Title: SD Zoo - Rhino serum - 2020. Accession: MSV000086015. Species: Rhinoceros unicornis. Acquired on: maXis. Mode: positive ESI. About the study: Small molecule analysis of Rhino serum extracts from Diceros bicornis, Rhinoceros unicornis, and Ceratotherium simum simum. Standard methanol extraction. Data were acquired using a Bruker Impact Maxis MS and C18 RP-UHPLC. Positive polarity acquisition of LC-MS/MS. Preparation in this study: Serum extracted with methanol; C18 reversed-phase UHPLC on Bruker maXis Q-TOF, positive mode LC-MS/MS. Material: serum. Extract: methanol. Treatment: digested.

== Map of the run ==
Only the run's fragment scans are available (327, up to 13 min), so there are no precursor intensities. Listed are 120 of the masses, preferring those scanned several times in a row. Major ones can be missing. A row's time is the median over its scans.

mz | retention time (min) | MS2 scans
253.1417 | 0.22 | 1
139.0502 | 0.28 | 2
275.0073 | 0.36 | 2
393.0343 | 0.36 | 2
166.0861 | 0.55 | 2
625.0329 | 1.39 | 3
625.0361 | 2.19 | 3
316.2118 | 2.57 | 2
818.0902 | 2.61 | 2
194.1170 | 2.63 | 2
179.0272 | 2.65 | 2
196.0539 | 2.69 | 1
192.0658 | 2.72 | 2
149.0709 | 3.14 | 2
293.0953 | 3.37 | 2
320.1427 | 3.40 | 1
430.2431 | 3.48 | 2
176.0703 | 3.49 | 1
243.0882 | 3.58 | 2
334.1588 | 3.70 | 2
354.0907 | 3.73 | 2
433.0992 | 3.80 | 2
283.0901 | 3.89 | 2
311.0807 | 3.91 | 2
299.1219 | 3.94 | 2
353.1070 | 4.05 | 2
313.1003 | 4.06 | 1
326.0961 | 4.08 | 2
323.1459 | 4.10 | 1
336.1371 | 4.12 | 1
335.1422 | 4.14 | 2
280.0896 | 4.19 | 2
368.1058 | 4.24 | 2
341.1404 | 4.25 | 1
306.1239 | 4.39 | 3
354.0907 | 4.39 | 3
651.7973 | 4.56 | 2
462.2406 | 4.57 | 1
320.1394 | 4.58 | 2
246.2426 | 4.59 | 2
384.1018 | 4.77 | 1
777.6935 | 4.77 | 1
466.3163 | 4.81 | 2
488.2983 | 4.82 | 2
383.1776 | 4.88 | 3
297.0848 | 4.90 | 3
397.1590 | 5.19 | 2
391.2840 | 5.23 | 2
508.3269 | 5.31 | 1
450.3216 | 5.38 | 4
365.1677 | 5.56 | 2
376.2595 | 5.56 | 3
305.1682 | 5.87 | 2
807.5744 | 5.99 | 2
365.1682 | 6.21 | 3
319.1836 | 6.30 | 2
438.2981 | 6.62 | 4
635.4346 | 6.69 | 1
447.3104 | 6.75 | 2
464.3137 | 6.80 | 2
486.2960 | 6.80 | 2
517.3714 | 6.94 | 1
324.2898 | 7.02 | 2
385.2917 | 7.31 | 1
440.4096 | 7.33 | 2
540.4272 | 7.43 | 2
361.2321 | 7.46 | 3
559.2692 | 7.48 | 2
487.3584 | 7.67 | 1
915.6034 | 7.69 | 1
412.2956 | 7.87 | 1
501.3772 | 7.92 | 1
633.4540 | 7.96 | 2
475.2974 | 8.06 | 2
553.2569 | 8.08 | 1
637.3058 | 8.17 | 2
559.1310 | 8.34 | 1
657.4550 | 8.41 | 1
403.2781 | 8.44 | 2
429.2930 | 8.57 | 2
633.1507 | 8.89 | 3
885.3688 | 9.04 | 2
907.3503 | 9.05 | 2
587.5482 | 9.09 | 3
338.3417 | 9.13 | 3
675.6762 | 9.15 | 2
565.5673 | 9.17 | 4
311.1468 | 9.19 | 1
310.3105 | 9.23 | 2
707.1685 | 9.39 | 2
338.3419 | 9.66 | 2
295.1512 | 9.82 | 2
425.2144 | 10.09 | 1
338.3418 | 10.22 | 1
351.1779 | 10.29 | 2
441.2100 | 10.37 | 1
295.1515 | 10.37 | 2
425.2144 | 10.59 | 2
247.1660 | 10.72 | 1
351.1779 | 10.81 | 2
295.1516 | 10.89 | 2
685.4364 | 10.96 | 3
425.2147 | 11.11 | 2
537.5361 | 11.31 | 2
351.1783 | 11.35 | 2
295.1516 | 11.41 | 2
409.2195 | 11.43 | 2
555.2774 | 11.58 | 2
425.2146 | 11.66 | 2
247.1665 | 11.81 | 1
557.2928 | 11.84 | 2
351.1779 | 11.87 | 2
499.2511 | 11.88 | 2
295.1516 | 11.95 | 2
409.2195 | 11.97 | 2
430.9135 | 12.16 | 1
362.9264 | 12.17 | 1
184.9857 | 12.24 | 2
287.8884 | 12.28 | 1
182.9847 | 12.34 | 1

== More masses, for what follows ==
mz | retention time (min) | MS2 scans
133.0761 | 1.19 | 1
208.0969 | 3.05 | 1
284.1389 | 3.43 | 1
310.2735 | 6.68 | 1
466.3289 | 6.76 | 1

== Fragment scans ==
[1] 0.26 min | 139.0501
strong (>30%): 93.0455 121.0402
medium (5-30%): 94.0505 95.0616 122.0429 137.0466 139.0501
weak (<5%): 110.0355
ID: [M+H]+ of Urocanic acid (C6H6N2O2); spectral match. O=C(O)C=Cc1c[nH]cn1.
Fragment ions: 93.0455 = C5H5N2+ (loss of CH2O2); 121.0402 = C6H5N2O+ (loss of H2O)

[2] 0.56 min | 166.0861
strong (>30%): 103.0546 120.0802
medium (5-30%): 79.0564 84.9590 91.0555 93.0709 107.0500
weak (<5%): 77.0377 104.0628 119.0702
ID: Putatively Phenylalanine (C9H11NO2, [M+H]+): NC(Cc1ccccc1)C(=O)O.
Fragment ions: 93.0709 = C7H9+ (loss of C2H3NO2); 103.0546 = C8H7+ (loss of CH5NO2); 107.0500 = C7H7O+ (loss of C2H5NO); 120.0802 = C8H10N+ phenylalanine immonium

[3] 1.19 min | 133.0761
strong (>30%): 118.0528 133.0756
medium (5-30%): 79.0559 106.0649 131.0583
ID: Likely 5-Methylbenzimidazole, Cc1ccc2nc[nH]c2c1 (C8H8N2, [M+H]+). Confidence 0.72.
Ranked candidates for C8H8N2 [M+H]+: 5-Methylbenzimidazole, Cc1ccc2nc[nH]c2c1, p=72%; 4-methyl-1H-benzimidazole, Cc1cccc2[nH]cnc12, p=8%; not listed, p=20%
Fragment ions: 106.0649 = C7H8N+ (loss of HCN); 118.0528 = C7H6N2+•; 133.0756 = precursor

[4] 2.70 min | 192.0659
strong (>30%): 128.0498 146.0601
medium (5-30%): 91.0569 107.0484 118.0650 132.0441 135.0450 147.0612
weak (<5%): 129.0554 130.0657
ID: (2-oxo-2,3-dihydro-1H-indol-3-yl)acetic acid, C10H9NO3, [M+H]+, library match (level 2). SMILES O=C(O)CC1C(O)=Nc2ccccc21 The spectrum does not separate it from 2-oxo-1,2,3,4-tetrahydroquinoline-4-carboxylic acid (O=C1CC(C(=O)O)c2ccccc2N1).
Fragment ions: 118.0650 = C8H8N+ (loss of C2H2O3); 128.0498 = C9H6N+ (loss of CH2O2 + H2O); 132.0441 = C8H6NO+ (loss of C2H4O2); 146.0601 = C9H8NO+ (loss of CH2O2)

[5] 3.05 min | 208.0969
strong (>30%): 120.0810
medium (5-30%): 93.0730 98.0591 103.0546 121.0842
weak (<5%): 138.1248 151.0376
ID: Likely N-acetylphenylalanine, CC(=O)NC(Cc1ccccc1)C(=O)O (C11H13NO3, [M+H]+). Confidence 0.89.
Ranked candidates for C11H13NO3 [M+H]+: N-acetylphenylalanine, CC(=O)NC(Cc1ccccc1)C(=O)O, p=89%; not listed, p=11%
Fragment ions: 103.0546 = C8H7+; 120.0810 = C8H10N+ phenylalanine immonium

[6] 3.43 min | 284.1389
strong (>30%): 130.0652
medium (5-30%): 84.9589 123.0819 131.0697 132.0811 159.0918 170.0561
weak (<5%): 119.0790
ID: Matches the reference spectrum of cyclo(L-Trp-L-Pro). Formula C16H17N3O2, ion [M+H]+, structure O=C1NC(Cc2c[nH]c3ccccc23)C(=O)N2CCCC12. Stereochemistry is not determined. (Carboxylic acids and derivatives).
Fragment ions: 130.0652 = C9H8N+ indolylmethyl (quinolinium); 132.0811 = C9H10N+; 159.0918 = C10H11N2+ tryptophan immonium

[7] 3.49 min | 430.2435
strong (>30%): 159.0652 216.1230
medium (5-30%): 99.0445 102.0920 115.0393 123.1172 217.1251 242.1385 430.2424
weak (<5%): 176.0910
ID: Likely COC(=O)CCC(=O)OCCN1C(C)(C)CC(OC(=O)CCC(=O)OC)CC1(C)C (C21H35NO8, [M+H]+). Confidence 0.78. Likely class: Carboxylic acids and derivatives.
Ranked candidates for C21H35NO8 [M+H]+: COC(=O)CCC(=O)OCCN1C(C)(C)CC(OC(=O)CCC(=O)OC)CC1(C)C, p=78%; not listed, p=22%
Fragment ions: 99.0445 = C5H7O2+; 102.0920 = C5H12NO+; 115.0393 = C5H7O3+; 123.1172 = C9H15+; 159.0652 = C7H11O4+; 176.0910 = C7H14NO4+; 216.1230 = C10H18NO4+; 242.1385 = C12H20NO4+; 430.2424 = precursor

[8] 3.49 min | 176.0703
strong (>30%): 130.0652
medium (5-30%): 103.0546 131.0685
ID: Likely Indole-3-acetic acid, O=C(O)Cc1c[nH]c2ccccc12 (C10H9NO2, [M+H]+). Confidence 0.71. Likely class: Indoles and derivatives.
Ranked candidates for C10H9NO2 [M+H]+: Indole-3-acetic acid, O=C(O)Cc1c[nH]c2ccccc12, p=71%; not listed, p=29%
Fragment ions: 103.0546 = C8H7+ (loss of C2H3NO2); 130.0652 = C9H8N+ indolylmethyl (quinolinium)

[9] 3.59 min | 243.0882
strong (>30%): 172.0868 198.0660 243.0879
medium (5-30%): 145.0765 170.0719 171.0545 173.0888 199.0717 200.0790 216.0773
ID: [M+H]+, C12H10N4O2, Cc1cc2nc3[nH]c(=O)[nH]c(=O)c3nc2cc1C, lumichrome [level 2] Regioisomers cannot be ruled out by MS2. Class: Pteridines and derivatives.
Fragment ions: 145.0765 = C9H9N2+ (loss of C3H2N2O2); 170.0719 = C10H8N3+ (loss of C2H3NO2); 172.0868 = C10H10N3+ (loss of C2HNO2); 198.0660 = C11H8N3O+ (loss of CH3NO); 216.0773 = C11H10N3O2+ (loss of HCN); 243.0879 = precursor

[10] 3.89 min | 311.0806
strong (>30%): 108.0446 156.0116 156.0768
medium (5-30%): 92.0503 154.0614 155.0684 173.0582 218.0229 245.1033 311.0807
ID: Likely Sulfadimethoxine, COc1cc(NS(=O)(=O)c2ccc(N)cc2)nc(OC)n1 (C12H14N4O4S, [M+H]+). Confidence 0.79.
Ranked candidates for C12H14N4O4S [M+H]+: Sulfadimethoxine, COc1cc(NS(=O)(=O)c2ccc(N)cc2)nc(OC)n1, p=79%; sulphamoprine, COc1cc(OC)nc(NS(=O)(=O)c2ccc(N)cc2)n1, p=9%; Sulfadoxine, COc1ncnc(NS(=O)(=O)c2ccc(N)cc2)c1OC, p=5%; not listed, p=7%
Fragment ions: 92.0503 = C6H6N+; 108.0446 = C6H6NO+; 154.0614 = C6H8N3O2+; 156.0116 = C6H6NO2S+; 156.0768 = C6H10N3O2+; 218.0229 = C6H8N3O4S+ (loss of C6H7N); 245.1033 = C12H13N4O2+ (loss of H2O2S); 311.0807 = precursor

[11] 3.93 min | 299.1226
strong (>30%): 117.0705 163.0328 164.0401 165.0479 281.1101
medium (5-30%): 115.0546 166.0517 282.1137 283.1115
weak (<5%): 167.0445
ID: [M+H]+ of C17H18N2OS; best candidate, uncertain: Cc1ccc2nc(SCC(C)(O)c3ccccc3)[nH]c2c1. Confidence 0.64. Likely class: Benzimidazoles.
Ranked candidates for C17H18N2OS [M+H]+: Cc1ccc2nc(SCC(C)(O)c3ccccc3)[nH]c2c1, p=64%; not listed, p=36%
Fragment ions: 115.0546 = C9H7+; 117.0705 = C9H9+; 163.0328 = C8H7N2S+; 164.0401 = C8H8N2S+•; 165.0479 = C8H9N2S+; 281.1101 = C17H17N2S+ (loss of H2O)

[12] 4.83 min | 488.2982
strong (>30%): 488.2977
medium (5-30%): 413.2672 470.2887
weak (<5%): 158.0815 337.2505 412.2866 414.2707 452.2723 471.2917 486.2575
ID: Likely glycocholic acid, CC(CCC(=O)NCC(=O)O)C1CCC2C3C(O)CC4CC(O)CCC4(C)C3CC(O)C12C or a close isomer (C26H43NO6, [M+Na]+). Confidence 0.75. Likely class: Steroids and steroid derivatives.
Ranked candidates for C26H43NO6 [M+Na]+: glycocholic acid, CC(CCC(=O)NCC(=O)O)C1CCC2C3C(O)CC4CC(O)CCC4(C)C3CC(O)C12C, p=36%; CC(CCC(=O)NCC(=O)O)C1CCC2C3CC(O)C4CC(O)CCC4(C)C3CC(O)C12C, p=11%; CC(CCC(=O)NCC(=O)O)C1CCC2C3(O)CCC4CC(O)CCC4(C)C3CC(O)C12C, p=5%; not listed, p=48%
Fragment ions: 158.0815 = C7H12NO3+; 337.2505 = C22H34NaO+; 413.2672 = C24H38NaO4+ (loss of C2H5NO2); 470.2887 = C26H41NNaO5+ (loss of H2O); 488.2977 = precursor

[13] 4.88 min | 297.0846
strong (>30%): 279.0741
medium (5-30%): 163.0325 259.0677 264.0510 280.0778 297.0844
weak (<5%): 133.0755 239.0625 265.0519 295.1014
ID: Neutral formula C14H11F3N2O2 ([M+H]+); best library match Flunixin, SMILES c1(Nc2ncccc2C(=O)O)cccc(C(F)(F)F)c1C. (Benzene and substituted derivatives).
Fragment ions: 239.0625 = C11H9F2N2O2+ (loss of C3H3F); 259.0677 = C14H9F2N2O+; 264.0510 = C13H7F3N2O+•; 279.0741 = C14H10F3N2O+ (loss of H2O); 297.0844 = precursor

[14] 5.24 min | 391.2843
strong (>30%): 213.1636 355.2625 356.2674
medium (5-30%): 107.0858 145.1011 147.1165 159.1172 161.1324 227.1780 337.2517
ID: Putatively cholic acid (C24H40O5, [M+H-H2O]+): CC(CCC(=O)O)C1CCC2C3C(O)CC4CC(O)CCC4(C)C3CC(O)C12C. Class: Lipids and lipid-like molecules / Steroids and steroid derivatives.
Fragment ions: 107.0858 = C8H11+; 145.1011 = C11H13+; 147.1165 = C11H15+; 159.1172 = C12H15+; 161.1324 = C12H17+; 213.1636 = C16H21+; 337.2517 = C24H33O+ (loss of 3 H2O); 355.2625 = C24H35O2+ (loss of 2 H2O)

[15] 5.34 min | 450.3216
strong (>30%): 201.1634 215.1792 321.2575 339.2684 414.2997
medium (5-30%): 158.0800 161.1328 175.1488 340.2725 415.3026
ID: Formula C26H43NO5, ion [M+H]+. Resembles Glycoursodeoxycholic acid (CC(CCC(=O)NCC(=O)O)C1CCC2C3C(O)CC4CC(O)CCC4(C)C3CCC12C) but not peak for peak; possibly an isomer. Ambiguous: glycodeoxycholic acid (CC(CCC(=O)NCC(=O)O)C1CCC2C3CCC4CC(O)CCC4(C)C3CC(O)C12C) fits too. Compound class: Lipids and lipid-like molecules / Steroids and steroid derivatives.
Fragment ions: 161.1328 = C12H17+; 175.1488 = C13H19+; 201.1634 = C15H21+; 215.1792 = C16H23+; 321.2575 = C24H33+; 339.2684 = C24H35O+; 414.2997 = C26H40NO3+ (loss of 2 H2O)

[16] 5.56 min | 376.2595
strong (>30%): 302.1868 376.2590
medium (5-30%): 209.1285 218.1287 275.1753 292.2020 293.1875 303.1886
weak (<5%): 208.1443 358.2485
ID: Likely CC(C)(C)C(=O)Nc1cc(NC(=O)C(C)(C)C)cc(NC(=O)C(C)(C)C)c1 (C21H33N3O3, [M+H]+). Confidence 0.71. Likely class: Benzene and substituted derivatives.
Ranked candidates for C21H33N3O3 [M+H]+: CC(C)(C)C(=O)Nc1cc(NC(=O)C(C)(C)C)cc(NC(=O)C(C)(C)C)c1, p=71%; not listed, p=29%
Fragment ions: 208.1443 = C11H18N3O+; 209.1285 = C11H17N2O2+; 218.1287 = C12H16N3O+; 275.1753 = C16H23N2O2+; 292.2020 = C16H26N3O2+ (loss of C5H8O); 302.1868 = C17H24N3O2+ (loss of C4H10O); 358.2485 = C21H32N3O2+ (loss of H2O); 376.2590 = precursor

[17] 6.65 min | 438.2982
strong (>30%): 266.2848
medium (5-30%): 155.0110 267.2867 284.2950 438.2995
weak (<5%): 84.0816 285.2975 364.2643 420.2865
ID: [M+H]+ of LPE O-16:1, C21H44NO6P; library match, given at the level the spectrum supports. Belongs to ether lysophosphatidylethanolamine.
Fragment ions: 84.0816 = C5H10N+; 155.0110 = C3H8O5P+; 266.2848 = C18H36N+; 284.2950 = C18H38NO+; 420.2865 = C21H43NO5P+ (loss of H2O); 438.2995 = precursor

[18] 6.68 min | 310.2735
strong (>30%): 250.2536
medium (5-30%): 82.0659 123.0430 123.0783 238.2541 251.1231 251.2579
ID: Probably Cer 19:1;O2, C19H37NO3, as [M+H-H2O]+. Confidence 0.83.
Fragment ions: 82.0659 = C5H8N+; 238.2541 = C16H32N+ (loss of C3H4O2); 250.2536 = C17H32N+ (loss of C2H4O2)

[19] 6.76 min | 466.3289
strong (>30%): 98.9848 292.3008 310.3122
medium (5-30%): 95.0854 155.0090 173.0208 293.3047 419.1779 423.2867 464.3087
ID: Probably LPE O-18:1, C23H48NO6P, as [M+H]+. This scan alone may not settle the call. Confidence 0.83.
Fragment ions: 95.0854 = C7H11+; 98.9848 = H4O4P+; 173.0208 = C3H10O6P+; 292.3008 = C20H38N+; 423.2867 = C21H44O6P+ (loss of C2H5N)

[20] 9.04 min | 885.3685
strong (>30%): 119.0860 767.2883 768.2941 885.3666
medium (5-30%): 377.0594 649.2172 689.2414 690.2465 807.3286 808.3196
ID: [M+H]+ of C53H58O8P2; best candidate, uncertain: CC(C)(c1ccccc1)c1ccc(OP2(=O)OCC3(CO2)COP(=O)(Oc2ccc(C(C)(C)c4ccccc4)cc2C(C)(C)c2ccccc2)OC3)c(C(C)(C)c2ccccc2)c1. Confidence 0.54.
Ranked candidates for C53H58O8P2 [M+H]+: CC(C)(c1ccccc1)c1ccc(OP2(=O)OCC3(CO2)COP(=O)(Oc2ccc(C(C)(C)c4ccccc4)cc2C(C)(C)c2ccccc2)OC3)c(C(C)(C)c2ccccc2)c1, p=54%; not listed, p=46%
Fragment ions: 119.0860 = C9H11+; 689.2414 = C38H43O8P2+; 767.2883 = C44H49O8P2+; 768.2941 = C51H46O3P2+•; 885.3666 = precursor

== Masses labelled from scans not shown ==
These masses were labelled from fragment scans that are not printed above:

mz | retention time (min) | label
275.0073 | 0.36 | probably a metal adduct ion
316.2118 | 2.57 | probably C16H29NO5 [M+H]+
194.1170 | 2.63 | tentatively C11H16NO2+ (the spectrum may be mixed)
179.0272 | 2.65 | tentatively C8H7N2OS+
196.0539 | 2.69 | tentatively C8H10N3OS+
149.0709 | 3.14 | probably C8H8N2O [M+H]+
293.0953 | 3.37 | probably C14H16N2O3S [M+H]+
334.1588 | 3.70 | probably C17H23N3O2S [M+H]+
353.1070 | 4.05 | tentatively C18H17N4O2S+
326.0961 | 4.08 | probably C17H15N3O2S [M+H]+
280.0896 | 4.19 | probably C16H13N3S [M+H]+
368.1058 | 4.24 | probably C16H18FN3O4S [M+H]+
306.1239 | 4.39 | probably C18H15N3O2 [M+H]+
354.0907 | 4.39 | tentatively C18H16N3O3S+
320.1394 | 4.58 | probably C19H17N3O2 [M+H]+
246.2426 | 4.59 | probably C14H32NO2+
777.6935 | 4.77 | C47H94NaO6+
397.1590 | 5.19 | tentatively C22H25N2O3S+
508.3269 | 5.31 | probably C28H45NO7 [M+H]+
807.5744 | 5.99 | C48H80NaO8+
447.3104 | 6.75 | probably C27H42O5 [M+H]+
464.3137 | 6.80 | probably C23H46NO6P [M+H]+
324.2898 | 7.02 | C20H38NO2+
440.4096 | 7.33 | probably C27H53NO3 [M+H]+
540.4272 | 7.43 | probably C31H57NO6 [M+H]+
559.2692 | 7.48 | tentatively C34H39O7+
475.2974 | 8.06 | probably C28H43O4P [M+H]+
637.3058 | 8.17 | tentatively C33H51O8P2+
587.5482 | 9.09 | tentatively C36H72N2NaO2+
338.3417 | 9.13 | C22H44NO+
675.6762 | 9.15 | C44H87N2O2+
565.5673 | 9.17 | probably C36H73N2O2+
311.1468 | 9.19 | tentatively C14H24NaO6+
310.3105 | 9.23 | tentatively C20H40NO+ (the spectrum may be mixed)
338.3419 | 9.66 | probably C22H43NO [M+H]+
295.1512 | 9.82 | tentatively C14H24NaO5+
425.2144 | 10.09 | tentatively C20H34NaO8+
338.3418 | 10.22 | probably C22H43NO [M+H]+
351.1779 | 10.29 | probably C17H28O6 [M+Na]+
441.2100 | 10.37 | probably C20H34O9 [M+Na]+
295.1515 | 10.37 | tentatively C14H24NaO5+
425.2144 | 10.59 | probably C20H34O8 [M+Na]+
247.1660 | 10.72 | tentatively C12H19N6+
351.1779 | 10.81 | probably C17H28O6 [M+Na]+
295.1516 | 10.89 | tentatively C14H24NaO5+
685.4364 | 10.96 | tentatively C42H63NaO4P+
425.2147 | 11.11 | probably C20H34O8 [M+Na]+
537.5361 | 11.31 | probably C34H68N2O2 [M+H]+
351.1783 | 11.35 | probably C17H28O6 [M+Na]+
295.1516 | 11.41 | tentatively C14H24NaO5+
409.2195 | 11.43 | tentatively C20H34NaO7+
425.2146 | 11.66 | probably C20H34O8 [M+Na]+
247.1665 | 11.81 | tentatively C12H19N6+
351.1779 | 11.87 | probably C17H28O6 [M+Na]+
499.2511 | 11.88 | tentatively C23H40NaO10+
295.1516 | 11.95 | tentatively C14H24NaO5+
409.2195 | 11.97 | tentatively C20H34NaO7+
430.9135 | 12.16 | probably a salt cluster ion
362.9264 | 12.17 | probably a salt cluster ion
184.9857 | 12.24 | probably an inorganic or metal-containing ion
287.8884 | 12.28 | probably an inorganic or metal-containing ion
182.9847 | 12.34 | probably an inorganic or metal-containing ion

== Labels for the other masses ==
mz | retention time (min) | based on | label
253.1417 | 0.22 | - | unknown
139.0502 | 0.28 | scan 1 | putatively Urocanic acid, C6H6N2O2 [M+H]+
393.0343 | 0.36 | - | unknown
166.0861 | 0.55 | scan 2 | putatively Phenylalanine, C9H11NO2 [M+H]+
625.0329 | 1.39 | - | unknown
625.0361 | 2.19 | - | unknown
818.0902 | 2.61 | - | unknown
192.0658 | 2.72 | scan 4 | putatively (2-oxo-2,3-dihydro-1H-indol-3-yl)acetic acid or an isomer, C10H9NO3 [M+H]+
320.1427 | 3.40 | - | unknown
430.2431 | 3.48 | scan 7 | likely COC(=O)CCC(=O)OCCN1C(C)(C)CC(OC(=O)CCC(=O)OC)CC1(C)C, C21H35NO8 [M+H]+, usually a lab contaminant
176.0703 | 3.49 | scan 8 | likely Indole-3-acetic acid, C10H9NO2 [M+H]+
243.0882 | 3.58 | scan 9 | putatively lumichrome, C12H10N4O2 [M+H]+
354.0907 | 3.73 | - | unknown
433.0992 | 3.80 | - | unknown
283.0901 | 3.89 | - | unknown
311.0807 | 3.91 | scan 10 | likely Sulfadimethoxine, C12H14N4O4S [M+H]+, often an added standard
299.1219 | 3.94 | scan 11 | tentatively Cc1ccc2nc(SCC(C)(O)c3ccccc3)[nH]c2c1, C17H18N2OS [M+H]+
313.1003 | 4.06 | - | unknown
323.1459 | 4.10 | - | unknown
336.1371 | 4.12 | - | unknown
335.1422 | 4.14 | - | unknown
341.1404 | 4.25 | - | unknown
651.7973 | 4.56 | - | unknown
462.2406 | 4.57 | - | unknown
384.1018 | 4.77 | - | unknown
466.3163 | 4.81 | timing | probably [M+H]+ of the molecule that gives 488.2983 (likely glycocholic acid or an isomer)
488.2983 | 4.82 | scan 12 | likely glycocholic acid or an isomer, C26H43NO6 [M+Na]+
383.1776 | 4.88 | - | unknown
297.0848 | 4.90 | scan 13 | putatively Flunixin, C14H11F3N2O2 [M+H]+
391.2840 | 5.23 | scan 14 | putatively cholic acid, C24H40O5 [M+H-H2O]+
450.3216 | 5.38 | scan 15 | tentatively Glycoursodeoxycholic acid or an isomer, C26H43NO5 [M+H]+
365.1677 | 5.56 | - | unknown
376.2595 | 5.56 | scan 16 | likely CC(C)(C)C(=O)Nc1cc(NC(=O)C(C)(C)C)cc(NC(=O)C(C)(C)C)c1, C21H33N3O3 [M+H]+, usually a lab contaminant
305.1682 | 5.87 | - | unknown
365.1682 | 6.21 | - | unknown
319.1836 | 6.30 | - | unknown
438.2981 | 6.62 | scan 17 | putatively LPE O-16:1, C21H44NO6P [M+H]+
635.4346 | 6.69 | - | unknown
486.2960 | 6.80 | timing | probably [M+Na]+ of the molecule that gives 464.3137 (C23H46NO6P)
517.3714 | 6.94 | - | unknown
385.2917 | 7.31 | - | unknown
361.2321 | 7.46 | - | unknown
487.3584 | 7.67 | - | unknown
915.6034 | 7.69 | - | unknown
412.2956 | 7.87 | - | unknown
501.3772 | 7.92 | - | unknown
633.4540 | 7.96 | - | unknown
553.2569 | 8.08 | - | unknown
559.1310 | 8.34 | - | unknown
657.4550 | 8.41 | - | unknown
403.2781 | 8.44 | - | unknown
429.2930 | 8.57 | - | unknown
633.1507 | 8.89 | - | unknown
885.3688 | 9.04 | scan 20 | tentatively CC(C)(c1ccccc1)c1ccc(OP2(=O)OCC3(CO2)COP(=O)(Oc2ccc(C(C)(C)c4ccccc4)cc2C(C)(C)c2ccccc2)OC3)c(C(C)(C)c2ccccc2)c1, C53H58O8P2 [M+H]+, usually a lab contaminant
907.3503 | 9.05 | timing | probably [M+Na]+ of the molecule that gives 885.3688 (C53H58O8P2), usually a lab contaminant
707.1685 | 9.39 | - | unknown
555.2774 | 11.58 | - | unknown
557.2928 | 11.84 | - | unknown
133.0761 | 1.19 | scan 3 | likely 5-Methylbenzimidazole, C8H8N2 [M+H]+
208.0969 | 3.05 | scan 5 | likely N-acetylphenylalanine, C11H13NO3 [M+H]+
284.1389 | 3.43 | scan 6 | putatively cyclo(L-Trp-L-Pro), C16H17N3O2 [M+H]+
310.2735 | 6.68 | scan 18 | likely Cer 19:1;O2, C19H37NO3 [M+H-H2O]+
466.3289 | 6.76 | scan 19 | likely LPE O-18:1, C23H48NO6P [M+H]+

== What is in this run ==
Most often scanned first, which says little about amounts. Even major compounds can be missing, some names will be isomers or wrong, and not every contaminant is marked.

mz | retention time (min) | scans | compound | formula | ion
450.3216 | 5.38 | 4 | tentatively Glycoursodeoxycholic acid or an isomer | C26H43NO5 | [M+H]+
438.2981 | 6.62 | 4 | putatively LPE O-16:1 | C21H44NO6P | [M+H]+
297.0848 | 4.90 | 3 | putatively Flunixin | C14H11F3N2O2 | [M+H]+
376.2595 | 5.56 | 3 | likely CC(C)(C)C(=O)Nc1cc(NC(=O)C(C)(C)C)cc(NC(=O)C(C)(C)C)c1, usually a lab contaminant | C21H33N3O3 | [M+H]+
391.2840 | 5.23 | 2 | putatively cholic acid | C24H40O5 | [M+H-H2O]+
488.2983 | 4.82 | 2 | likely glycocholic acid or an isomer | C26H43NO6 | [M+Na]+
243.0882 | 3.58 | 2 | putatively lumichrome | C12H10N4O2 | [M+H]+
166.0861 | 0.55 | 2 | putatively Phenylalanine | C9H11NO2 | [M+H]+
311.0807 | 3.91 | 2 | likely Sulfadimethoxine, often an added standard | C12H14N4O4S | [M+H]+
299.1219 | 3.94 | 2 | tentatively Cc1ccc2nc(SCC(C)(O)c3ccccc3)[nH]c2c1 | C17H18N2OS | [M+H]+
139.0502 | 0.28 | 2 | putatively Urocanic acid | C6H6N2O2 | [M+H]+
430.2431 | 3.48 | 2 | likely COC(=O)CCC(=O)OCCN1C(C)(C)CC(OC(=O)CCC(=O)OC)CC1(C)C, usually a lab contaminant | C21H35NO8 | [M+H]+
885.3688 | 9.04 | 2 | tentatively CC(C)(c1ccccc1)c1ccc(OP2(=O)OCC3(CO2)COP(=O)(Oc2ccc(C(C)(C)c4ccccc4)cc2C(C)(C)c2ccccc2)OC3)c(C(C)(C)c2ccccc2)c1, usually a lab contaminant | C53H58O8P2 | [M+H]+
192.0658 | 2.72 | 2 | putatively (2-oxo-2,3-dihydro-1H-indol-3-yl)acetic acid or an isomer | C10H9NO3 | [M+H]+
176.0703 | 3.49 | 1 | likely Indole-3-acetic acid | C10H9NO2 | [M+H]+
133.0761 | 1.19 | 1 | likely 5-Methylbenzimidazole | C8H8N2 | [M+H]+
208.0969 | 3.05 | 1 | likely N-acetylphenylalanine | C11H13NO3 | [M+H]+
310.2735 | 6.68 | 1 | likely Cer 19:1;O2 | C19H37NO3 | [M+H-H2O]+
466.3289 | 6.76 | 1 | likely LPE O-18:1 | C23H48NO6P | [M+H]+
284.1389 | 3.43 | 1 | putatively cyclo(L-Trp-L-Pro) | C16H17N3O2 | [M+H]+